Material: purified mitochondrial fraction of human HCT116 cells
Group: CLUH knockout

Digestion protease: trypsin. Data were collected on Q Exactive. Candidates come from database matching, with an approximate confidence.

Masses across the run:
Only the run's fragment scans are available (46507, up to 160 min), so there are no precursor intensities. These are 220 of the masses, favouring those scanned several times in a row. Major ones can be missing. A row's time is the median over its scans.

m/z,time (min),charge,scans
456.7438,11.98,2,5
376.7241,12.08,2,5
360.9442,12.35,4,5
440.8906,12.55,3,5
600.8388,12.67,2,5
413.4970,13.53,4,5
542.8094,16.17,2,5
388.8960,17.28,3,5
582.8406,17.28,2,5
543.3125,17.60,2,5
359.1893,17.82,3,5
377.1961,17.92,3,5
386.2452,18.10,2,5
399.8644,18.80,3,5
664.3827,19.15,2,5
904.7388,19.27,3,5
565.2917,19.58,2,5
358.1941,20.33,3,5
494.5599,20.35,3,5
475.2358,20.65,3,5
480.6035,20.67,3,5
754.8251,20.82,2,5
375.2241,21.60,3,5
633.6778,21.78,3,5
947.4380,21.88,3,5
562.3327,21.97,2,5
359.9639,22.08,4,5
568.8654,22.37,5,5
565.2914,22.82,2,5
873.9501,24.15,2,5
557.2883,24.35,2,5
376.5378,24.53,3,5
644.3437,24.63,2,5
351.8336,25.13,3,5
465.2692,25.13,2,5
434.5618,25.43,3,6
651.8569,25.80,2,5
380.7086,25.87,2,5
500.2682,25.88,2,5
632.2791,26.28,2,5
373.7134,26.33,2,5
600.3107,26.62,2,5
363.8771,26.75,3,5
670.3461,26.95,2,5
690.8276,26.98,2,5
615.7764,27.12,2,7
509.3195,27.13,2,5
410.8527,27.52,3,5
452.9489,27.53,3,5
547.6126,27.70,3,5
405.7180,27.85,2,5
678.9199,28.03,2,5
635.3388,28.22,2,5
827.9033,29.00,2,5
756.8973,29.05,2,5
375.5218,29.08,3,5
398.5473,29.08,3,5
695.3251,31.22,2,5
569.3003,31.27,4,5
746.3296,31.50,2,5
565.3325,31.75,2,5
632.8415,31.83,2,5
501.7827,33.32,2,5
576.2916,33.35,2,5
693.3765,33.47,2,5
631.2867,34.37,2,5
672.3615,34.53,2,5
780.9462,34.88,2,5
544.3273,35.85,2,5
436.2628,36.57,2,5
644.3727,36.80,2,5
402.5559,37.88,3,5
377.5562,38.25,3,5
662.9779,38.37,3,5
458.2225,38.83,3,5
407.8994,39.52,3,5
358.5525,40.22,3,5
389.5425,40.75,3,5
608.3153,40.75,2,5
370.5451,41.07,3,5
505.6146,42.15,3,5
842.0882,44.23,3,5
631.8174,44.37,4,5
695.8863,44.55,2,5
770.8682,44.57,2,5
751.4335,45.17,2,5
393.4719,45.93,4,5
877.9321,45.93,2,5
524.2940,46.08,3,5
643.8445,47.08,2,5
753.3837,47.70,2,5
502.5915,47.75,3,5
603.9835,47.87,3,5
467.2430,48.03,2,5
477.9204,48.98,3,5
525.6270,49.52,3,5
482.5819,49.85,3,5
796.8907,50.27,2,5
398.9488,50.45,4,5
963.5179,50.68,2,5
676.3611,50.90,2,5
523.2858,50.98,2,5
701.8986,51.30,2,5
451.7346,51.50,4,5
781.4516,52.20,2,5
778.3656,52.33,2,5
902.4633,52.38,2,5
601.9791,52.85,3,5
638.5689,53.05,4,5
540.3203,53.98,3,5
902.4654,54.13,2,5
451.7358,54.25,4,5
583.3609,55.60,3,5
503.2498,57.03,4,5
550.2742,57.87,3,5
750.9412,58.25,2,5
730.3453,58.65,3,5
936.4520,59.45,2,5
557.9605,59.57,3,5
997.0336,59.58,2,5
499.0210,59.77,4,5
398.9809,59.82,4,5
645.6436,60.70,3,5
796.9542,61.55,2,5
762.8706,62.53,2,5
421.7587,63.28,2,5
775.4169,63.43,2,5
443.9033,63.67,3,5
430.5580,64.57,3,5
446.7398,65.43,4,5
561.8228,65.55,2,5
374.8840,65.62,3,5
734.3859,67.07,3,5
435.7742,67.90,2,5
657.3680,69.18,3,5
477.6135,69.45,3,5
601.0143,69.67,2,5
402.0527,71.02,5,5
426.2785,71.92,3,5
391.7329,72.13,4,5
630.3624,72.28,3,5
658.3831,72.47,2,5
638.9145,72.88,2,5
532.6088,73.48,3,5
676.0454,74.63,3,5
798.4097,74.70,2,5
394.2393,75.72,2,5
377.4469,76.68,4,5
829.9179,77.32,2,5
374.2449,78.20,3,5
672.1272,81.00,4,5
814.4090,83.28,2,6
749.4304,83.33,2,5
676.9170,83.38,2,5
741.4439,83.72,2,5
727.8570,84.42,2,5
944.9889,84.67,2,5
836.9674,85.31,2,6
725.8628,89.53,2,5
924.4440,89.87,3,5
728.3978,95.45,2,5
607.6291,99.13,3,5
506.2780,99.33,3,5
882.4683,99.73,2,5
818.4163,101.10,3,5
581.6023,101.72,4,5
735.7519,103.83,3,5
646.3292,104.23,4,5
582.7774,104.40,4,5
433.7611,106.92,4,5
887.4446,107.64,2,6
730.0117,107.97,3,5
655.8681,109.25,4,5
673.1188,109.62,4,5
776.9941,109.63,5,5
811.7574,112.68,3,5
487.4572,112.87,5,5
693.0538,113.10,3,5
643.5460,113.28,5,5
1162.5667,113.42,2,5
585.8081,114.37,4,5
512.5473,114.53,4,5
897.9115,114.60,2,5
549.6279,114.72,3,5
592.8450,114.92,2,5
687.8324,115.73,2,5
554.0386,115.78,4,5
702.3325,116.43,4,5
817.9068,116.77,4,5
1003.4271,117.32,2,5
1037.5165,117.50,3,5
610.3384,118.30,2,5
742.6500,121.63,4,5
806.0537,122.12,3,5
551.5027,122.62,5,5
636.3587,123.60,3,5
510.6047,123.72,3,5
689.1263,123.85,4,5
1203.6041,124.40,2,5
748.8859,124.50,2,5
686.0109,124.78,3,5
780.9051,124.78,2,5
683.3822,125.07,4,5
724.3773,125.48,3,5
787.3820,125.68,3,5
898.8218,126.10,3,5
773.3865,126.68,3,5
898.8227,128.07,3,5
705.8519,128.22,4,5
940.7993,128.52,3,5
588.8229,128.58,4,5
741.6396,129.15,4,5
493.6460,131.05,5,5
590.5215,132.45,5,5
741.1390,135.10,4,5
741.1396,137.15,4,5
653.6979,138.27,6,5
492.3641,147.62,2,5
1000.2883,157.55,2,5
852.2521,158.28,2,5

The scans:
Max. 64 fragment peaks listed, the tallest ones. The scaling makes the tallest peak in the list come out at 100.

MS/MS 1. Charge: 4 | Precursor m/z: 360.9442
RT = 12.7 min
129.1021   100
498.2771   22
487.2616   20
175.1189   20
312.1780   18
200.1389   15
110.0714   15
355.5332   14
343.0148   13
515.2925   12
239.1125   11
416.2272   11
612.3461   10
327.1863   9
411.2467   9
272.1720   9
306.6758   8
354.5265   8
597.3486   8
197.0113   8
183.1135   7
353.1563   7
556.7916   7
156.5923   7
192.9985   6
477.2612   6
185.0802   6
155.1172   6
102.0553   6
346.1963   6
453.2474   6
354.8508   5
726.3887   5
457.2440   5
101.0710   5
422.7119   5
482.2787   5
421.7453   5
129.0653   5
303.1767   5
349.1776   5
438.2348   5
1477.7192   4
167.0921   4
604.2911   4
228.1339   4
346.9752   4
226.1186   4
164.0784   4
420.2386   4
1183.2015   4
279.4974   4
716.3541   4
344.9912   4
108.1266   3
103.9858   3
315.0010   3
Top candidate: AKEDGSKQVSVHR (secure, 99%)
Source protein: Mitochondrial import inner membrane translocase subunit Tim21 (TIMM21, Q9BVV7)
Identified fragments: 101.0710 imm. Q; 102.0553 imm. E; 110.0714 imm. H; 156.5923 y(2)^2; 175.1189 y(1); 183.1135 b(2)-NH3; 200.1389 b(2); 312.1780 y(2); 411.2467 y(3); 422.7119 b(8)^2; 457.2440 y(12)^3; 498.2771 y(4); 556.7916 y(10)^2; 597.3486 y(5); 716.3541 b(7)

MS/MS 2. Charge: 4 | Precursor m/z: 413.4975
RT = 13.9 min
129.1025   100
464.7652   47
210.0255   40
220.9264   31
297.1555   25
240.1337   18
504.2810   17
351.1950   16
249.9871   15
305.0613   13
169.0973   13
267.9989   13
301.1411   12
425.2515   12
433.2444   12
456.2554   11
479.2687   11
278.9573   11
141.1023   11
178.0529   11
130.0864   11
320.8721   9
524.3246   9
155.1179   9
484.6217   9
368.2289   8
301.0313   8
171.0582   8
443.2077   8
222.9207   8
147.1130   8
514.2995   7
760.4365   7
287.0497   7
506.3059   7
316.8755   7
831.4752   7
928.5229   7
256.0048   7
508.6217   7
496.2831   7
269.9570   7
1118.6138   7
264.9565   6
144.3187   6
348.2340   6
Top candidate: KAPAQKVPAQKATGQK (secure, 99%)
Source protein: Large ribosomal subunit protein eL14 (RPL14, P50914)
Identified fragments: 129.1025 y(1)-H2O; 130.0864 y(1)-NH3; 147.1130 y(1); 240.1337 b(5)-NH3^2; 297.1555 internal-PAQ; 368.2289 b(4); 425.2515 internal-PAQK; 433.2444 y(4); 456.2554 y(9)-NH3^2; 464.7652 y(9)^2; 479.2687 b(5)-NH3; 484.6217 y(14)^3; 496.2831 b(5); 504.2810 y(5); 514.2995 y(10)^2; 760.4365 y(7); 831.4752 y(8); 928.5229 y(9)

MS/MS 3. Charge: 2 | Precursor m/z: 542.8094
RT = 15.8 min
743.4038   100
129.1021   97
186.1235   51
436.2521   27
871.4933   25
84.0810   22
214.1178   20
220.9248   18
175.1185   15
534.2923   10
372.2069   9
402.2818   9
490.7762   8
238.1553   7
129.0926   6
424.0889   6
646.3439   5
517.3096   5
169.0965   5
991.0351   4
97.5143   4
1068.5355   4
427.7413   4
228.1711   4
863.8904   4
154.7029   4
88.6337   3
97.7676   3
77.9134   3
Top candidate: NVKPEDVKR (secure, 99%)
Source protein: Mitochondrial-processing peptidase subunit alpha (PMPCA, Q10713)
Identified fragments: 84.0810 imm. K-NH3; 175.1185 y(1); 186.1235 a(2); 214.1178 b(2); 228.1711 internal-VK; 372.2069 y(6)^2; 402.2818 y(3); 427.7413 y(7)-NH3^2; 436.2521 y(7)^2; 517.3096 y(4); 534.2923 precursor-NH3^2; 646.3439 y(5); 743.4038 y(6); 871.4933 y(7)

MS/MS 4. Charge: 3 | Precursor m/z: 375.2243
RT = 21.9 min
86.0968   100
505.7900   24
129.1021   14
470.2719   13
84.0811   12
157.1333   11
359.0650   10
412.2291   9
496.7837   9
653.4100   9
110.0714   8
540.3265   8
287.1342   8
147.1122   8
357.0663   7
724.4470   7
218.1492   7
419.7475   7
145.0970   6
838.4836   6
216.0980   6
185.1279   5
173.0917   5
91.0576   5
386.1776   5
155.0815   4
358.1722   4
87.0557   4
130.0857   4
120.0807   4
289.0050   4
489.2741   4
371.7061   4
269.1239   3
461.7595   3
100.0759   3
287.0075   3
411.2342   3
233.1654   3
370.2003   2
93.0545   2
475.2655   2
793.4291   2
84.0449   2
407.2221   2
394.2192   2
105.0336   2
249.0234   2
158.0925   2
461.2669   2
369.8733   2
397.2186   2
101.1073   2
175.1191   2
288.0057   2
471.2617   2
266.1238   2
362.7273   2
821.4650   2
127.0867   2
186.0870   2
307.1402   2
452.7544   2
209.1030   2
Top candidate: IATNALKGHAK (secure, 99%)
Source protein: 2',5'-phosphodiesterase 12 (PDE12, Q6L8Q7)
Identified fragments: 84.0811 imm. K-NH3; 86.0968 imm. L/I; 87.0557 imm. N; 101.1073 imm. K; 110.0714 imm. H; 129.1021 y(1)-H2O; 130.0857 y(1)-NH3; 145.0970 internal-AT-CO; 147.1122 y(1); 155.0815 internal-AT-H2O; 157.1333 a(2); 158.0925 internal-NA-CO; 173.0917 internal-AT; 185.1279 b(2); 186.0870 internal-NA; 209.1030 internal-HA; 216.0980 internal-TN; 218.1492 y(2); 266.1238 internal-GHA; 269.1239 internal-ATN-H2O; 287.1342 internal-ATN; 358.1722 internal-ATNA; 362.7273 y(7)^2; 394.2192 y(4)-H2O; 411.2342 y(8)-NH3^2; 412.2291 y(4); 419.7475 y(8)^2; 461.2669 y(9)-H2O^2; 461.7595 y(9)-NH3^2; 470.2719 y(9)^2; 471.2617 b(5); 489.2741 b(10)^2; 496.7837 y(10)-H2O^2; 505.7900 y(10)^2; 540.3265 y(5); 653.4100 y(6); 724.4470 y(7); 821.4650 y(8)-NH3; 838.4836 y(8)

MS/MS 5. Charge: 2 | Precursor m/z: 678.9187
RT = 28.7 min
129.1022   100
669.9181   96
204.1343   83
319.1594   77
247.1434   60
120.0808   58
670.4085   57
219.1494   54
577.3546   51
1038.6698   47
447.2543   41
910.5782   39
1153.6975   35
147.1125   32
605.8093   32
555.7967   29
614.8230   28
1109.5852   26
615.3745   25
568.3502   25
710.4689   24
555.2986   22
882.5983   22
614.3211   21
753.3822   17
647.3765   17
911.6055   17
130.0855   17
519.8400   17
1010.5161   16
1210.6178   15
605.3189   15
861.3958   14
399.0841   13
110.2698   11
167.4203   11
Top candidate: VGRKGVITVKDGK (probable, 90%)
Source protein: 60 kDa heat shock protein, mitochondrial (HSPD1, P10809)
Identified fragments: 129.1022 a(2); 130.0855 y(1)-NH3; 147.1125 y(1); 204.1343 y(2); 319.1594 y(3); 447.2543 y(4); 519.8400 b(10)^2; 568.3502 b(11)-H2O^2; 577.3546 b(11)^2; 647.3765 y(6); 669.9181 precursor-H2O^2; 670.4085 precursor-NH3^2; 710.4689 b(7); 910.5782 b(9); 1038.6698 b(10); 1153.6975 b(11)

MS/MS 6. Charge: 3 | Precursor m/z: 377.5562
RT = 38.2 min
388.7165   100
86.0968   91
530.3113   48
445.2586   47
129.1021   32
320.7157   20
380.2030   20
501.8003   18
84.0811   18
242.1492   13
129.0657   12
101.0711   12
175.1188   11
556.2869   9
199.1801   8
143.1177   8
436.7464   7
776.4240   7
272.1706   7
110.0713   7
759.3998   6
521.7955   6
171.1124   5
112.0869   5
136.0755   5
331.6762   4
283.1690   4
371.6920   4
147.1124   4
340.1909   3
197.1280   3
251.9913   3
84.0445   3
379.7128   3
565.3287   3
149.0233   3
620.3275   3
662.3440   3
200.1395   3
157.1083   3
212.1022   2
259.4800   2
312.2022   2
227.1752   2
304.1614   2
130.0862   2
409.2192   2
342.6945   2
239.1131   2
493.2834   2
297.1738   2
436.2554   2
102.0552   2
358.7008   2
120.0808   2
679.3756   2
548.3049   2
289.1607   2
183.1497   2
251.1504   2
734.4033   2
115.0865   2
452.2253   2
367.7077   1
Top candidate: AGLLPNHRPR (secure, 99%)
Source protein: Large ribosomal subunit protein mL66 (MRPS18A, Q9NVS2)
Identified fragments: 86.0968 imm. L/I; 101.0711 a(2); 110.0713 imm. H; 112.0869 imm. R-NH3; 129.0657 b(2); 143.1177 internal-GL-CO; 157.1083 y(1)-H2O; 171.1124 internal-GL; 175.1188 y(1); 199.1801 internal-LL-CO; 212.1022 internal-PN; 227.1752 internal-LL; 242.1492 b(3); 272.1706 y(2); 283.1690 y(4)^2; 297.1738 y(7)^3; 331.6762 y(5)-NH3^2; 340.1909 y(5)^2; 380.2030 y(6)-NH3^2; 388.7165 y(6)^2; 436.7464 y(7)-NH3^2; 445.2586 y(7)^2; 493.2834 y(8)-NH3^2; 501.8003 y(8)^2; 521.7955 y(9)-NH3^2; 530.3113 y(9)^2; 548.3049 y(4)-NH3; 565.3287 y(4); 662.3440 y(5)-NH3; 679.3756 y(5); 759.3998 y(6)-NH3; 776.4240 y(6)

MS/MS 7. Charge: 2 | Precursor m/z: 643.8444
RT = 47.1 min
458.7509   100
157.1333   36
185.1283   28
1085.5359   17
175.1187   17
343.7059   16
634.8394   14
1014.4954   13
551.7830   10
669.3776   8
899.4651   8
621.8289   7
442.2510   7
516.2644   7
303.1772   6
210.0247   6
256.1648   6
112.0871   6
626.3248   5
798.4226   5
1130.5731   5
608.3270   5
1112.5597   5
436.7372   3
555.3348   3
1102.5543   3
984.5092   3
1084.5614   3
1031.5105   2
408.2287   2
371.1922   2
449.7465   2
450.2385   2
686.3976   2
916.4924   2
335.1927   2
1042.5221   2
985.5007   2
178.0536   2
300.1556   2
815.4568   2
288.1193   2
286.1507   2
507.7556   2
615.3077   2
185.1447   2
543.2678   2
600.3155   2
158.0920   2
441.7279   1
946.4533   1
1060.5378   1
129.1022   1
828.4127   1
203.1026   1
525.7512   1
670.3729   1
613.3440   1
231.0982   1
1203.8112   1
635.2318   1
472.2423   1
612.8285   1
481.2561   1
Top candidate: ALADTENLRQR (secure, 99%)
Source protein: GrpE protein homolog 1, mitochondrial (GRPEL1, Q9HAV7)
Identified fragments: 112.0871 imm. R-NH3; 157.1333 a(2); 158.0920 y(1)-NH3; 175.1187 y(1); 185.1283 b(2); 203.1026 internal-TE-CO; 231.0982 internal-TE; 256.1648 b(3); 286.1507 y(2)-NH3; 288.1193 internal-ADT; 300.1556 internal-LAD; 303.1772 y(2); 335.1927 y(5)-NH3^2; 343.7059 y(5)^2; 371.1922 b(4); 408.2287 y(6)^2; 442.2510 y(3)-NH3; 449.7465 y(7)-H2O^2; 450.2385 y(7)-NH3^2; 458.7509 y(7)^2; 472.2423 b(5); 507.7556 y(8)-NH3^2; 516.2644 y(8)^2; 543.2678 y(9)-NH3^2; 551.7830 y(9)^2; 555.3348 y(4)-NH3; 608.3270 y(10)^2; 634.8394 precursor-H2O^2; 669.3776 y(5)-NH3; 686.3976 y(5); 798.4226 y(6)-NH3; 815.4568 y(6); 828.4127 b(8); 899.4651 y(7)-NH3; 916.4924 y(7); 984.5092 b(9); 1014.4954 y(8)-NH3; 1031.5105 y(8); 1084.5614 y(9)-H2O; 1085.5359 y(9)-NH3; 1102.5543 y(9); 1112.5597 b(10)

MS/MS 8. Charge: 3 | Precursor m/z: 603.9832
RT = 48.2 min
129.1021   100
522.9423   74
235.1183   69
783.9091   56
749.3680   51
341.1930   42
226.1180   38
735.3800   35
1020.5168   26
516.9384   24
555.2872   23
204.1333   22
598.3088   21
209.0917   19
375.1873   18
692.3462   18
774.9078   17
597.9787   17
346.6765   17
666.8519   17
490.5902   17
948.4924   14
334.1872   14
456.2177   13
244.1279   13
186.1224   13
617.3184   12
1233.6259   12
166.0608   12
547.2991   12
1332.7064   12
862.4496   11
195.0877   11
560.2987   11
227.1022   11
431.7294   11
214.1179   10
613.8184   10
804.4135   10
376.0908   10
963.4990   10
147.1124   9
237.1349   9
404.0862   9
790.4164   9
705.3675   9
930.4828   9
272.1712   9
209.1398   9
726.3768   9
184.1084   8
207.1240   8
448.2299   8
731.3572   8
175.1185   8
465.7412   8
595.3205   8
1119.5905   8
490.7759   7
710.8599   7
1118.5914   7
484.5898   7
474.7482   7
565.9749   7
Top candidate: DKPHVNVGTIGHVDHGK (secure, 99%)
Source protein: Elongation factor Tu, mitochondrial (TUFM, P49411)
Identified fragments: 129.1021 y(1)-H2O; 147.1124 y(1); 186.1224 y(2)-H2O; 195.0877 internal-GH; 204.1333 y(2); 207.1240 internal-PH-CO; 209.1398 internal-HV-CO; 214.1179 internal-VN; 226.1180 b(2)-H2O; 227.1022 b(2)-NH3; 235.1183 internal-PH; 237.1349 internal-HV; 244.1279 b(2); 334.1872 internal-PHV; 341.1930 y(3); 346.6765 y(6)^2; 375.1873 y(7)^2; 431.7294 y(8)^2; 448.2299 internal-PHVN; 456.2177 y(4); 465.7412 b(9)-H2O^2; 474.7482 b(9)^2; 490.5902 y(14)^3; 522.9423 y(15)^3; 547.2991 internal-PHVNV; 555.2872 y(5); 560.2987 y(11)^2; 597.9787 precursor-H2O^3; 598.3088 precursor-NH3^3; 617.3184 y(12)^2; 666.8519 y(13)^2; 692.3462 y(6); 726.3768 b(14)-H2O^2; 731.3572 y(7)-H2O; 735.3800 b(14)^2; 749.3680 y(7); 774.9078 y(15)-H2O^2; 783.9091 y(15)^2; 790.4164 b(7); 862.4496 y(8); 930.4828 b(9)-H2O; 948.4924 b(9); 963.4990 y(9); 1020.5168 y(10); 1118.5914 b(11); 1119.5905 y(11); 1233.6259 y(12); 1332.7064 y(13)

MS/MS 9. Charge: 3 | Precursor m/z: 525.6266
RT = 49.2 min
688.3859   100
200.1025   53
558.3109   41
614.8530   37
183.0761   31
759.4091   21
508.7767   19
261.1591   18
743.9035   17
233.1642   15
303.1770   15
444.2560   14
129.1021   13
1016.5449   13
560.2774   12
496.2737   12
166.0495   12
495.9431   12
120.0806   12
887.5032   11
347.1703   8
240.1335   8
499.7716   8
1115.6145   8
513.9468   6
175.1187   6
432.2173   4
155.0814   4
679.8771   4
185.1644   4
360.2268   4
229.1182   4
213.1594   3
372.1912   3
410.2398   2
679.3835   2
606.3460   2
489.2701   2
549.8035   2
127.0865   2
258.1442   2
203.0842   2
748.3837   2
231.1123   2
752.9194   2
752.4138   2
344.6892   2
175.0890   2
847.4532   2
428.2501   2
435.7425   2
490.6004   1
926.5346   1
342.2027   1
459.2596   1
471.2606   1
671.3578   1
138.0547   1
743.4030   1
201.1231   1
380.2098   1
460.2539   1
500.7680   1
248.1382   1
Top candidate: AQFLVEKAKQEQR (secure, 99%)
Source protein: Prohibitin-2 (PHB2, Q99623)
Identified fragments: 120.0806 imm. F; 175.1187 y(1); 183.0761 b(2)-NH3; 185.1644 internal-LV-CO; 200.1025 b(2); 201.1231 internal-VE-CO; 213.1594 internal-LV; 229.1182 internal-VE; 233.1642 internal-FL-CO; 240.1335 internal-EK-H2O; 258.1442 internal-EK; 261.1591 internal-FL; 303.1770 y(2); 342.2027 internal-LVE; 344.6892 y(5)^2; 347.1703 b(3); 360.2268 internal-FLV; 380.2098 y(6)^2; 410.2398 y(10)^3; 428.2501 internal-VEKA; 432.2173 y(3); 435.7425 b(8)-NH3^2; 444.2560 b(8)^2; 459.2596 y(11)^3; 460.2539 b(4); 489.2701 internal-FLVE; 499.7716 y(8)-H2O^2; 508.7767 y(8)^2; 558.3109 y(9)^2; 560.2774 y(4); 614.8530 y(10)^2; 679.3835 y(11)-H2O^2; 679.8771 y(11)-NH3^2; 743.9035 y(12)-NH3^2; 752.4138 y(12)^2; 752.9194 y(12)^2 iso1; 759.4091 y(6); 887.5032 b(8); 1016.5449 y(8); 1115.6145 y(9)

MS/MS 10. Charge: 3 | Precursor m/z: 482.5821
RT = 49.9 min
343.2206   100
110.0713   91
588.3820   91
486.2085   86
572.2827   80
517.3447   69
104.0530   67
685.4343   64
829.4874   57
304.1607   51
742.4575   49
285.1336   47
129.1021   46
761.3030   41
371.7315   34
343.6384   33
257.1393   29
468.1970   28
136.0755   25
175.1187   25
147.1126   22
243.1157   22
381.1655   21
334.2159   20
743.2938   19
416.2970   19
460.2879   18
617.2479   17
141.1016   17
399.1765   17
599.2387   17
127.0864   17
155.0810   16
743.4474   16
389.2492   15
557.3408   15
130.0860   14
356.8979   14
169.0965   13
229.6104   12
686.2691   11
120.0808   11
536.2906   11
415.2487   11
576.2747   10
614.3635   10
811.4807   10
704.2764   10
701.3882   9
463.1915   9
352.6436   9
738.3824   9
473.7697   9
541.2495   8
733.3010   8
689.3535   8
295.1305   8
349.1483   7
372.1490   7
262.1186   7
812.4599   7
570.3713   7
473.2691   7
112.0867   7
Top candidate: HFNSMSGPATLRK (secure, 99%)
Source protein: Acyl-coenzyme A thioesterase 9, mitochondrial (ACOT9, Q9Y305)
Identified fragments: 104.0530 imm. M; 110.0713 imm. H; 112.0867 imm. R-NH3; 120.0808 imm. F; 127.0864 internal-GP-CO; 129.1021 y(1)-H2O; 130.0860 y(1)-NH3; 141.1016 internal-PA-CO; 147.1126 y(1); 155.0810 internal-GP; 169.0965 internal-PA; 257.1393 a(2); 262.1186 internal-FN; 285.1336 b(2); 334.2159 y(6)-H2O^2; 343.2206 y(6)^2; 343.6384 b(6)-H2O^2; 349.1483 internal-FNS; 352.6436 b(6)^2; 371.7315 y(7)^2; 372.1490 b(7)-H2O^2; 381.1655 b(3)-H2O; 399.1765 b(3); 415.2487 y(8)^2; 416.2970 y(3); 468.1970 b(4)-H2O; 486.2085 b(4); 517.3447 y(4); 570.3713 y(5)-H2O; 588.3820 y(5); 599.2387 b(5)-H2O; 617.2479 b(5); 685.4343 y(6); 686.2691 b(6)-H2O; 704.2764 b(6); 742.4575 y(7); 743.2938 b(7)-H2O; 761.3030 b(7); 811.4807 y(8)-H2O; 812.4599 y(8)-NH3; 829.4874 y(8)

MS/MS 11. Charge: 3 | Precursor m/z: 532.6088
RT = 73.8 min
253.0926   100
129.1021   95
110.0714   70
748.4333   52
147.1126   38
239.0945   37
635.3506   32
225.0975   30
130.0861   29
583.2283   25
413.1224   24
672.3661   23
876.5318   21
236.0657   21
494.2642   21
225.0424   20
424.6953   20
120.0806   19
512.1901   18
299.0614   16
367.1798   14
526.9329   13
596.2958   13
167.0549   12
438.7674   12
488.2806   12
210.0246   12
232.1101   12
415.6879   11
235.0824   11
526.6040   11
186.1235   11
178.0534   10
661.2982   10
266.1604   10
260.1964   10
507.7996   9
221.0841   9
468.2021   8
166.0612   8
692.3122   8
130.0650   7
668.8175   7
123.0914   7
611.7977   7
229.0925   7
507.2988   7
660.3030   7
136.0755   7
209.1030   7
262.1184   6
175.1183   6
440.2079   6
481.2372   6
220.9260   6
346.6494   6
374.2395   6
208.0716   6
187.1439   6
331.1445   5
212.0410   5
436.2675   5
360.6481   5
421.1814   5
Top candidate: DHC(+57.02)VAHKLFNNLK (secure, 99%)
Source protein: Cytochrome b-c1 complex subunit 6, mitochondrial (UQCRH, P07919) (or a close relative)
Identified fragments: 110.0714 imm. H; 120.0806 imm. F; 129.1021 y(1)-H2O; 130.0861 y(1)-NH3; 147.1126 y(1); 209.1030 internal-AH; 225.0975 a(2); 229.0925 internal-NN; 235.0824 b(2)-H2O; 253.0926 b(2); 260.1964 y(2); 262.1184 internal-FN; 266.1604 internal-HK; 331.1445 internal-C(+57.02)VA; 360.6481 b(6)^2; 374.2395 y(3); 413.1224 b(3); 415.6879 b(7)-H2O^2; 424.6953 b(7)^2; 436.2675 internal-VAHK; 438.7674 y(7)^2; 468.2021 internal-HC(+57.02)VA; 481.2372 b(8)^2; 488.2806 y(4); 494.2642 y(12)^3; 507.2988 y(8)^2; 512.1901 b(4); 526.6040 precursor-H2O^3; 526.9329 precursor-NH3^3; 583.2283 b(5); 611.7977 b(10)^2; 635.3506 y(5); 660.3030 b(11)-NH3^2; 668.8175 b(11)^2; 672.3661 y(11)^2; 748.4333 y(6); 876.5318 y(7)

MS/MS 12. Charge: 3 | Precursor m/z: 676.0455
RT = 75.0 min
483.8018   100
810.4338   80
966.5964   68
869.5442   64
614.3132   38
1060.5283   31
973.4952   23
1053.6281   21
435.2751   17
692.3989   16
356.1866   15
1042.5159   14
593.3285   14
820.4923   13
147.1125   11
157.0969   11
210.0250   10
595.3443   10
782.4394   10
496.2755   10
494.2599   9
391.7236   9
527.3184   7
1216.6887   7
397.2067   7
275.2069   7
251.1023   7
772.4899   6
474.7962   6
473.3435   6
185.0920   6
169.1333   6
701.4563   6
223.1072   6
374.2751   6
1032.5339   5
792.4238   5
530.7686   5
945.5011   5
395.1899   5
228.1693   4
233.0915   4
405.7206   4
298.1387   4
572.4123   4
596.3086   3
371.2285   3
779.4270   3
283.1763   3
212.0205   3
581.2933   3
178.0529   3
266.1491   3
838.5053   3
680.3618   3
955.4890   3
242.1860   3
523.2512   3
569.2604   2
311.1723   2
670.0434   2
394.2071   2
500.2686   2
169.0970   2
Top candidate: KLEEGGPVYSPPAEVVVKK (secure, 99%)
Source protein: Mitochondrial proton/calcium exchanger protein (LETM1, O95202)
Identified fragments: 147.1125 y(1); 157.0969 internal-SP-CO; 169.0970 internal-PA; 185.0920 internal-SP; 223.1072 internal-YS-CO; 228.1693 internal-VK; 233.0915 internal-YS-H2O; 242.1860 b(2); 251.1023 internal-YS; 266.1491 internal-PPA; 275.2069 y(2); 298.1387 internal-PAE; 311.1723 internal-GGPV; 356.1866 b(7)^2; 371.2285 b(3); 374.2751 y(3); 395.1899 internal-PPAE; 397.2067 b(8)-NH3^2; 405.7206 b(8)^2; 435.2751 y(8)^2; 473.3435 y(4); 474.7962 y(9)-H2O^2; 483.8018 y(9)^2; 494.2599 internal-PPAEV; 496.2755 internal-PAEVV; 500.2686 b(4); 527.3184 y(10)^2; 530.7686 b(10)^2; 572.4123 y(5); 593.3285 internal-PPAEVV; 595.3443 internal-PAEVVV; 596.3086 b(6)-H2O; 614.3132 b(6); 670.0434 precursor-H2O^3; 701.4563 y(6); 772.4899 y(7); 782.4394 a(8); 792.4238 b(8)-H2O; 810.4338 b(8); 869.5442 y(8); 945.5011 a(9); 955.4890 b(9)-H2O; 966.5964 y(9); 973.4952 b(9); 1032.5339 a(10); 1042.5159 b(10)-H2O; 1053.6281 y(10); 1060.5283 b(10); 1216.6887 y(11)

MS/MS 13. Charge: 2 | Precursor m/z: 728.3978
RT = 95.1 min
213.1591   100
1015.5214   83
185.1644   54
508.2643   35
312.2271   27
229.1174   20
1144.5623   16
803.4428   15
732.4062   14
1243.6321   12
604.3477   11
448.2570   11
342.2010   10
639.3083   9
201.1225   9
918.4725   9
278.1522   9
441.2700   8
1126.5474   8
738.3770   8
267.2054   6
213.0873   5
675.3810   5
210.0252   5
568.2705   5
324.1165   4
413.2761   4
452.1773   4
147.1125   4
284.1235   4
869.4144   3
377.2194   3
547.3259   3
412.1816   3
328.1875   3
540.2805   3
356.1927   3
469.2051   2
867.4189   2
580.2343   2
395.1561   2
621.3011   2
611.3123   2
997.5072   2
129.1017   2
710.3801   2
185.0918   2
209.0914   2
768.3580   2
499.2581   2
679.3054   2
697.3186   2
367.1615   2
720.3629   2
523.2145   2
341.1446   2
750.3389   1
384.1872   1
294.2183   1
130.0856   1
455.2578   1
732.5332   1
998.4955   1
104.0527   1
Top candidate: VLVEPDAGAGVAVMK (secure, 99%)
Source protein: Enoyl-CoA delta isomerase 1, mitochondrial (ECI1, P42126)
Identified fragments: 104.0527 imm. M; 129.1017 y(1)-H2O; 130.0856 y(1)-NH3; 147.1125 y(1); 185.0918 internal-PD-CO; 185.1644 a(2); 201.1225 internal-VE-CO; 213.0873 internal-PD; 213.1591 b(2); 229.1174 internal-VE; 278.1522 y(2); 284.1235 internal-PDA; 294.2183 b(3)-H2O; 312.2271 b(3); 341.1446 internal-PDAG; 342.2010 internal-LVE; 377.2194 y(3); 412.1816 internal-PDAGA; 413.2761 a(4); 441.2700 b(4); 448.2570 y(4); 469.2051 internal-PDAGAG; 499.2581 y(11)-H2O^2; 508.2643 y(11)^2; 547.3259 y(5); 604.3477 y(6); 675.3810 y(7); 732.4062 y(8); 803.4428 y(9); 918.4725 y(10); 997.5072 y(11)-H2O; 998.4955 y(11)-NH3; 1015.5214 y(11); 1126.5474 y(12)-H2O; 1144.5623 y(12); 1243.6321 y(13)

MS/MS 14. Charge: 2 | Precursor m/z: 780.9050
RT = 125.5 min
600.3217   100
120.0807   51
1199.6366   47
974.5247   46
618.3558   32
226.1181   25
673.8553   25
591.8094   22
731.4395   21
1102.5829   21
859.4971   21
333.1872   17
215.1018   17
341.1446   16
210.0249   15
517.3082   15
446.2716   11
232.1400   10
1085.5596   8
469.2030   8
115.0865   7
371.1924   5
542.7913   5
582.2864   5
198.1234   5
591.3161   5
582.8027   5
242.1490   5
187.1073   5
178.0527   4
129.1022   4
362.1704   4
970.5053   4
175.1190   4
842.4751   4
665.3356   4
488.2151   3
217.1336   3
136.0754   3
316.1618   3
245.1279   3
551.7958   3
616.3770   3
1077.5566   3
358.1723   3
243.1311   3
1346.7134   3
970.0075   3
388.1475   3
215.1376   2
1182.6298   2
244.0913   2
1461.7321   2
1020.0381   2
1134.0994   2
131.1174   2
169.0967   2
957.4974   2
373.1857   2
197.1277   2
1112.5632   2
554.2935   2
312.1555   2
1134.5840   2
Top candidate: VDFPQDQLTALTGR (secure, 98%)
Source protein: Malate dehydrogenase, mitochondrial (MDH2, P40926)
Identified fragments: 120.0807 imm. F; 175.1190 y(1); 187.1073 a(2); 197.1277 internal-LT-H2O; 198.1234 internal-PQ-CO; 215.1018 b(2); 215.1376 internal-LT; 217.1336 internal-FP-CO; 226.1181 internal-PQ; 232.1400 y(2); 242.1490 internal-QL; 244.0913 internal-QD; 245.1279 internal-FP; 316.1618 y(3)-NH3; 333.1872 y(3); 341.1446 internal-PQD; 362.1704 b(3); 373.1857 internal-FPQ; 446.2716 y(4); 469.2030 internal-PQDQ; 488.2151 internal-DFPQ; 517.3082 y(5); 542.7913 y(10)-H2O^2; 551.7958 y(10)^2; 582.2864 internal-PQDQL; 591.3161 y(11)-H2O^2; 591.8094 y(11)-NH3^2; 600.3217 y(11)^2; 618.3558 y(6); 665.3356 y(12)-NH3^2; 673.8553 y(12)^2; 731.4395 y(7); 842.4751 y(8)-NH3; 859.4971 y(8); 957.4974 y(9)-NH3; 974.5247 y(9); 1085.5596 y(10)-NH3; 1102.5829 y(10); 1199.6366 y(11); 1346.7134 y(12); 1461.7321 y(13)

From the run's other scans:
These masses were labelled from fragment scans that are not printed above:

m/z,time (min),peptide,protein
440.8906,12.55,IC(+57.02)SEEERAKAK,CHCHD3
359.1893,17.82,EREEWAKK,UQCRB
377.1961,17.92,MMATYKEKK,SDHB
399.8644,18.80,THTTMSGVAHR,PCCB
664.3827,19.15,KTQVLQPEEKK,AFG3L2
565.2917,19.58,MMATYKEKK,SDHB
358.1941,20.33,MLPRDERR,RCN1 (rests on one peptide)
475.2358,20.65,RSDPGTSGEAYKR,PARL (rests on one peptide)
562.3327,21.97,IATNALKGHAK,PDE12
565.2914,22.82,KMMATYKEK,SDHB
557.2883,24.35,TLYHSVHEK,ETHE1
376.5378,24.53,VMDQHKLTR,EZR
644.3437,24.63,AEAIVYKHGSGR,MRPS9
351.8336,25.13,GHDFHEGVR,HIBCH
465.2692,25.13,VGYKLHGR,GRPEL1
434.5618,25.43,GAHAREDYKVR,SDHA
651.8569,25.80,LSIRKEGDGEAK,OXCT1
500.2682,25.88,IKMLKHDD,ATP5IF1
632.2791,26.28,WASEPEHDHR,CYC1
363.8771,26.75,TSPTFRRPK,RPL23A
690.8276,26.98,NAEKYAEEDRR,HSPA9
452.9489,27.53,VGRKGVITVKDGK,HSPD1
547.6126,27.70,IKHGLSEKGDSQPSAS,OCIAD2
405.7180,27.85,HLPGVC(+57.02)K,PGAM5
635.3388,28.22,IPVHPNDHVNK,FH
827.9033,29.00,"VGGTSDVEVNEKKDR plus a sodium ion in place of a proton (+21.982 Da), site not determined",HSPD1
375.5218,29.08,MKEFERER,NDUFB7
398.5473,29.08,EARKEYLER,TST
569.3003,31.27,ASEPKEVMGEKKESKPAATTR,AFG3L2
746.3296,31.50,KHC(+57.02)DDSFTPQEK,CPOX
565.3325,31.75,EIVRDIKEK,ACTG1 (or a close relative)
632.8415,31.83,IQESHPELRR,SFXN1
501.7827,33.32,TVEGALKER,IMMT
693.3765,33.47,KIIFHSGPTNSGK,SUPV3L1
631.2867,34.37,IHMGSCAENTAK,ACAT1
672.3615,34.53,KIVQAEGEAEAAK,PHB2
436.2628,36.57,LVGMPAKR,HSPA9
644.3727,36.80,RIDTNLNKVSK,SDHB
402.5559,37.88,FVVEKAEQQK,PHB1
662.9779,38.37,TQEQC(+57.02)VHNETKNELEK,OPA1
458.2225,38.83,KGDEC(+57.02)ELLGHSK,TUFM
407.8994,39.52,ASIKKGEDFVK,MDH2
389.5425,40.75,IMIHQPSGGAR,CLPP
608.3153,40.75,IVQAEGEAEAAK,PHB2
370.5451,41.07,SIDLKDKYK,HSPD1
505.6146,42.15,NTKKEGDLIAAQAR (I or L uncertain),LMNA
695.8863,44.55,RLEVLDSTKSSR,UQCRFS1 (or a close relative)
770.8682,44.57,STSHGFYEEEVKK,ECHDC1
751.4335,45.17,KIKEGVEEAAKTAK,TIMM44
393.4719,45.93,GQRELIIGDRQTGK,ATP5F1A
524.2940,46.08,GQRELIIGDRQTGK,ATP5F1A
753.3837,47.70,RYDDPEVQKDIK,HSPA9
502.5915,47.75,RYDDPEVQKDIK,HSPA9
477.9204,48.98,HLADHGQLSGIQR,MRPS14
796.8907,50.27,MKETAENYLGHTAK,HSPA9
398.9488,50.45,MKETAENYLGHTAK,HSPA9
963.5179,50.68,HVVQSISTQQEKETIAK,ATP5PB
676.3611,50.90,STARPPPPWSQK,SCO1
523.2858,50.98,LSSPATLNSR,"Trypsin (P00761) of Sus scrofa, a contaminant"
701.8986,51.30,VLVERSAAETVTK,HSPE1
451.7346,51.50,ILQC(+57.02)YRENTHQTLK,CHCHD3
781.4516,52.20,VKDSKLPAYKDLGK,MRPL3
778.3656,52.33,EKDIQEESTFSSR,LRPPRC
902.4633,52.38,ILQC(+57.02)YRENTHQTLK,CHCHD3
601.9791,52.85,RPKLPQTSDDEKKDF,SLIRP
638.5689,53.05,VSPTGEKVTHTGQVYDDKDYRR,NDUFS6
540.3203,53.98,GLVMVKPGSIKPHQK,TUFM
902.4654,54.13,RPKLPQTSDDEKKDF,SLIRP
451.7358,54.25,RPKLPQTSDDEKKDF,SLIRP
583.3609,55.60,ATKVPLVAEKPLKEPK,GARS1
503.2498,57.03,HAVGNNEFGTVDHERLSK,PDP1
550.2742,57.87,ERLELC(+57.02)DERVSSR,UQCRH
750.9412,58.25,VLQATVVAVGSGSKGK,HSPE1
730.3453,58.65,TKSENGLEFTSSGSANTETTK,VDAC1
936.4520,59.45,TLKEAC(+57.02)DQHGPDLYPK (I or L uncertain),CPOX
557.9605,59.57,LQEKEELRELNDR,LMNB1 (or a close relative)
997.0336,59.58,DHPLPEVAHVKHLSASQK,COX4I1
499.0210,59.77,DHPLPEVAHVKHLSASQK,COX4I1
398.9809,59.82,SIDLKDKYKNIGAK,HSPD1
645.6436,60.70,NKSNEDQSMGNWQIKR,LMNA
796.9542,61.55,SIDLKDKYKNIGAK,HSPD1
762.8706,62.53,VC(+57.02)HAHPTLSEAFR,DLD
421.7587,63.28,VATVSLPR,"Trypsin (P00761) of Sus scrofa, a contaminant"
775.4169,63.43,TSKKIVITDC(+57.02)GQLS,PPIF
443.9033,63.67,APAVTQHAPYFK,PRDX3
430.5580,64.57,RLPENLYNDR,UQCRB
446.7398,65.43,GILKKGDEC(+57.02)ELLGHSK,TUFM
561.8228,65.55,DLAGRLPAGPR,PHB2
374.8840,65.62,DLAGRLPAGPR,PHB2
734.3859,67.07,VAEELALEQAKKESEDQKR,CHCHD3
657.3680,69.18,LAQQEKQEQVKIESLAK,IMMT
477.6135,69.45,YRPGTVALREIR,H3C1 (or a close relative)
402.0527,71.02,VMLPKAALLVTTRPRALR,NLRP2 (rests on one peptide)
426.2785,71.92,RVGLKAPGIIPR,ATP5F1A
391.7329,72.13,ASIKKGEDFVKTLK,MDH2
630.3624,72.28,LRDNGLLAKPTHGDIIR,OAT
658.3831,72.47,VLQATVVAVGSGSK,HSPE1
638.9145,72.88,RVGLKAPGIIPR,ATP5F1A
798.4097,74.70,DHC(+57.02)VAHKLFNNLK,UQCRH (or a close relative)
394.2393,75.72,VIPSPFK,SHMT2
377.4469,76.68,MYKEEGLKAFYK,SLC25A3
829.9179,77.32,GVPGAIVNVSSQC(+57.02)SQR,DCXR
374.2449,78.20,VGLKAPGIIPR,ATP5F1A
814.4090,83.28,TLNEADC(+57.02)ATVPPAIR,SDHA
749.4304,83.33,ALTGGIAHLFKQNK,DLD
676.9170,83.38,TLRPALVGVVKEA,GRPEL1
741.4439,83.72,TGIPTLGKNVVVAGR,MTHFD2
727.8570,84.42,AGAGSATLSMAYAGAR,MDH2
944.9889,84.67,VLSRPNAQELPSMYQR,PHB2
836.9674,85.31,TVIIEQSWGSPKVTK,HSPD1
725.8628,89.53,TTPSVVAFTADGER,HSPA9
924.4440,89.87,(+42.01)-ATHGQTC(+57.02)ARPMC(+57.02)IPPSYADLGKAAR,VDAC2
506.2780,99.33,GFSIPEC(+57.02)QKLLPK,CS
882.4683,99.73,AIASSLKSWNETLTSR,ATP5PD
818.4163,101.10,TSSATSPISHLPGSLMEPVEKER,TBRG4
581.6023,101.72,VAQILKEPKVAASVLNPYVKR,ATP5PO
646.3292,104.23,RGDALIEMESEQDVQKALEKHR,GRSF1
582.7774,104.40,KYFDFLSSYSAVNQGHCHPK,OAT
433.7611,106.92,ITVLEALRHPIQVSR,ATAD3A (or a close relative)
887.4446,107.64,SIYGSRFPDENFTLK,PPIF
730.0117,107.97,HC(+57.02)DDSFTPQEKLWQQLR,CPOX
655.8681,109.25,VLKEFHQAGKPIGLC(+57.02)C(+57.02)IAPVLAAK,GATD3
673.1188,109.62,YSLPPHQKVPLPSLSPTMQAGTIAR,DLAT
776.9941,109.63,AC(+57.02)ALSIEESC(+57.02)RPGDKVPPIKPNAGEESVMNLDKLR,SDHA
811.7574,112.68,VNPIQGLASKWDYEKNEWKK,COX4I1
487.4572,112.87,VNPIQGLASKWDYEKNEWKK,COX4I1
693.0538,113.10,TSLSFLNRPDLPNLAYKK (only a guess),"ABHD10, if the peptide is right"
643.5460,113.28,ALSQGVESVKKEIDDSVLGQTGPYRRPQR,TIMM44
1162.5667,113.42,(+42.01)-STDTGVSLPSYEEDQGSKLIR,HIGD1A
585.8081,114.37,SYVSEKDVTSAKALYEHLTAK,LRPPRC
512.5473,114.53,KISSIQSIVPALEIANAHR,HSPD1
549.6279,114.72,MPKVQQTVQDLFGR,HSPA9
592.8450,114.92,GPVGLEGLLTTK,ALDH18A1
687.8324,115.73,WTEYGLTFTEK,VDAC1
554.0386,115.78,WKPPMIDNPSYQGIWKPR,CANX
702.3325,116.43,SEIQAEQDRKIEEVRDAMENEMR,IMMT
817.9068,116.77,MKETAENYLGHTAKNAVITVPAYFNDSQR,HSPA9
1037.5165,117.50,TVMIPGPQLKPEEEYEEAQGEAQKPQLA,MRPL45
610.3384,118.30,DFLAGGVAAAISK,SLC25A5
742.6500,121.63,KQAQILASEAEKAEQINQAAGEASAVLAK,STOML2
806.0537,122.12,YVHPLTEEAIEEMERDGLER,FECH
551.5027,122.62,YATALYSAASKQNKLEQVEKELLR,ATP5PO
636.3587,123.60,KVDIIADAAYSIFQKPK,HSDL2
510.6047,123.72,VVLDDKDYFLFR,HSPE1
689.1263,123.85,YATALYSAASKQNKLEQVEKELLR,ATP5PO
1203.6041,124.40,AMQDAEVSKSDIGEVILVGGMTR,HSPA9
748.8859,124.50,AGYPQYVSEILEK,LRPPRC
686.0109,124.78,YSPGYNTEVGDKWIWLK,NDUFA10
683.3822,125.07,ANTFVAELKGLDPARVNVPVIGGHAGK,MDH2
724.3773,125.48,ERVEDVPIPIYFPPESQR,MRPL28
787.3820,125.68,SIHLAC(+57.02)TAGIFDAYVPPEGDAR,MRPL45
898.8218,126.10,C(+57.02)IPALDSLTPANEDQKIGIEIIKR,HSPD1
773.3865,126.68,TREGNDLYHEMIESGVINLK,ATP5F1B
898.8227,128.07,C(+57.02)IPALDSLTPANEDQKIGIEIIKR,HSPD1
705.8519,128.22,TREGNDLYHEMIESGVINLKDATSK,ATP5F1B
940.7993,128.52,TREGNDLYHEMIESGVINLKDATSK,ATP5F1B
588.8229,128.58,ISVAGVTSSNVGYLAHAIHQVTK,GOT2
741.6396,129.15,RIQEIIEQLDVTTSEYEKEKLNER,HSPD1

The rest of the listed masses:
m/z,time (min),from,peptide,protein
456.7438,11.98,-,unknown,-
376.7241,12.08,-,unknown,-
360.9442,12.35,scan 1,AKEDGSKQVSVHR,TIMM21
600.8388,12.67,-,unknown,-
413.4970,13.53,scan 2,KAPAQKVPAQKATGQK,RPL14
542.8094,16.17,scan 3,NVKPEDVKR,PMPCA
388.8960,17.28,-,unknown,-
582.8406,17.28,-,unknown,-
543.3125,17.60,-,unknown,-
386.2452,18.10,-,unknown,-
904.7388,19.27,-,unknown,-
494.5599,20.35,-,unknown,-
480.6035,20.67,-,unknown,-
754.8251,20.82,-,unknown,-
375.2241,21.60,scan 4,IATNALKGHAK,PDE12
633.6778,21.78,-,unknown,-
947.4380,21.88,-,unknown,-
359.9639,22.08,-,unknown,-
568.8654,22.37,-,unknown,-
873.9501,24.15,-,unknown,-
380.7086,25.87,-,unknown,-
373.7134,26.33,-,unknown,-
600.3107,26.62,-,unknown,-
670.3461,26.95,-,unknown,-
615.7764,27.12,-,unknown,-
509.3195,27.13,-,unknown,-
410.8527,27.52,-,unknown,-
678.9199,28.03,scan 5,VGRKGVITVKDGK,HSPD1
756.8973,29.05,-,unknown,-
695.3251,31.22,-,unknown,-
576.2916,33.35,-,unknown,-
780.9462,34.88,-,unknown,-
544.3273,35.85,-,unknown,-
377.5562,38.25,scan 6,AGLLPNHRPR,MRPS18A
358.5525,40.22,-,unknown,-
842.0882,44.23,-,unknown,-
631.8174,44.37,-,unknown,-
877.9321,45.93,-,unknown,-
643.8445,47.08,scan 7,ALADTENLRQR,GRPEL1
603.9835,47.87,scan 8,DKPHVNVGTIGHVDHGK,TUFM
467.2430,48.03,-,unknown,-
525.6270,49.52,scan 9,AQFLVEKAKQEQR,PHB2
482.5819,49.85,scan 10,HFNSMSGPATLRK,ACOT9
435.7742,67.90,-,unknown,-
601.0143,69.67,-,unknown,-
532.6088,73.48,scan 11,DHC(+57.02)VAHKLFNNLK,UQCRH (or a close relative)
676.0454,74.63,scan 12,KLEEGGPVYSPPAEVVVKK,LETM1
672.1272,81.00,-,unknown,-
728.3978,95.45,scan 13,VLVEPDAGAGVAVMK,ECI1
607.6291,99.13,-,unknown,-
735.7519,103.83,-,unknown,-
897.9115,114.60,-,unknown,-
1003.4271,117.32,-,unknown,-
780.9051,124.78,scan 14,VDFPQDQLTALTGR,MDH2
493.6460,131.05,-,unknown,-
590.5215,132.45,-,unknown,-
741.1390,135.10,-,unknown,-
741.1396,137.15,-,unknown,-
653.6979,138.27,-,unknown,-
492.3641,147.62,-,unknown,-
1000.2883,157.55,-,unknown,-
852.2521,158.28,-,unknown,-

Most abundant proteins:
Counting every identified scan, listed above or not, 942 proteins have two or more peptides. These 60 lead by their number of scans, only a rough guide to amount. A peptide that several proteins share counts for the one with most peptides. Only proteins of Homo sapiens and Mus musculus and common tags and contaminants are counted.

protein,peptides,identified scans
"60 kDa heat shock protein, mitochondrial (HSPD1, P10809)",122,1083
"Stress-70 protein, mitochondrial (HSPA9, P38646)",81,491
"Elongation factor Tu, mitochondrial (TUFM, P49411)",48,343
"ATP synthase F(1) complex subunit alpha, mitochondrial (ATP5F1A, P25705)",60,329
"ATPase family AAA domain-containing protein 3A (ATAD3A, Q9NVI7)",72,304
"10 kDa heat shock protein, mitochondrial (HSPE1, P61604)",39,278
"Leucine-rich PPR motif-containing protein, mitochondrial (LRPPRC, P42704)",96,259
"Malate dehydrogenase, mitochondrial (MDH2, P40926)",46,253
"ATP synthase F(1) complex subunit beta, mitochondrial (ATP5F1B, P06576)",45,228
"Oxygen-dependent coproporphyrinogen-III oxidase, mitochondrial (CPOX, P36551)",43,206
"Serine hydroxymethyltransferase, mitochondrial (SHMT2, P34897)",56,200
"Prohibitin-2 (PHB2, Q99623)",45,199
"ADP/ATP translocase 2 (SLC25A5, P05141)",43,181
"MICOS complex subunit MIC60 (IMMT, Q16891)",58,179
"Prohibitin 1 (PHB1, P35232)",36,170
"Actin, cytoplasmic 2 (ACTG1, P63261)",37,163
"Ornithine aminotransferase, mitochondrial (OAT, P04181)",40,159
"Aspartate aminotransferase, mitochondrial (GOT2, P00505)",31,158
"MICOS complex subunit MIC19 (CHCHD3, Q9NX63)",32,155
"Cytochrome c oxidase subunit 4 isoform 1, mitochondrial (COX4I1, P13073)",19,149
"Sideroflexin-1 (SFXN1, Q9H9B4)",33,145
"Succinate dehydrogenase [ubiquinone] flavoprotein subunit, mitochondrial (SDHA, P31040)",37,141
"Acetyl-CoA acetyltransferase, mitochondrial (ACAT1, P24752)",37,140
"Prelamin-A/C (LMNA, P02545)",55,138
"Dihydrolipoyl dehydrogenase, mitochondrial (DLD, P09622)",31,135
"Glutamate dehydrogenase 1, mitochondrial (GLUD1, P00367)",39,134
"Glyceraldehyde-3-phosphate dehydrogenase (GAPDH, P04406)",35,133
"Mitochondrial import inner membrane translocase subunit TIM44 (TIMM44, O43615)",30,132
"Cytochrome b-c1 complex subunit 1, mitochondrial (UQCRC1, P31930)",33,131
"Cytochrome b-c1 complex subunit 2, mitochondrial (UQCRC2, P22695)",25,121
"ATP synthase peripheral stalk subunit OSCP, mitochondrial (ATP5PO, P48047)",26,120
"Mitochondrial inner membrane m-AAA protease component AFG3L2 (AFG3L2, Q9Y4W6)",39,118
"Mitochondrial import receptor subunit TOM70 (TOMM70, O94826)",43,117
"Heat shock protein 75 kDa, mitochondrial (TRAP1, Q12931)",37,117
"Non-selective voltage-gated ion channel VDAC2 (VDAC2, P45880)",18,113
"NADPH:adrenodoxin oxidoreductase, mitochondrial (FDXR, P22570)",32,112
"SRA stem-loop-interacting RNA-binding protein, mitochondrial (SLIRP, Q9GZT3)",16,112
"[Pyruvate dehydrogenase [acetyl-transferring]]-phosphatase 1, mitochondrial (PDP1, Q9P0J1)",25,110
"Solute carrier family 25 member 3 (SLC25A3, Q00325)",25,110
"Histone H1.2 (H1-2, P16403)",25,108
"Trifunctional enzyme subunit alpha, mitochondrial (HADHA, P40939)",49,107
"Serine/threonine-protein phosphatase PGAM5, mitochondrial (PGAM5, Q96HS1)",30,107
"Endoplasmic reticulum chaperone BiP (HSPA5, P11021)",42,103
"Mitochondrial proton/calcium exchanger protein (LETM1, O95202)",34,103
"Thioredoxin-dependent peroxide reductase, mitochondrial (PRDX3, P30048)",21,103
"Stomatin-like protein 2, mitochondrial (STOML2, Q9UJZ1)",35,101
"Trypsin (P00761, Sus scrofa), a common contaminant",18,97
"ATP-dependent RNA helicase DHX30 (DHX30, Q7L2E3)",42,94
"Apoptosis-inducing factor 1, mitochondrial (AIFM1, O95831)",39,94
"Keratin, type II cytoskeletal 8 (KRT8, P05787)",39,93
"Transcription factor A, mitochondrial (TFAM, Q00059)",27,92
"Adenylate kinase 2, mitochondrial (AK2, P54819)",25,91
"G-rich sequence factor 1 (GRSF1, Q12849)",22,91
"OCIA domain-containing protein 1 (OCIAD1, Q9NX40)",18,91
"Complement component 1 Q subcomponent-binding protein, mitochondrial (C1QBP, Q07021)",8,89
"Endoplasmin (HSP90B1, P14625)",35,85
"Citrate synthase, mitochondrial (CS, O75390)",28,85
"Isoform 2 of NADH dehydrogenase [ubiquinone] flavoprotein 3, mitochondrial (NDUFV3, P56181-2)",24,84
"Cytochrome b-c1 complex subunit 6, mitochondrial (UQCRH, P07919)",18,84
"Delta-1-pyrroline-5-carboxylate synthase (ALDH18A1, P54886)",31,81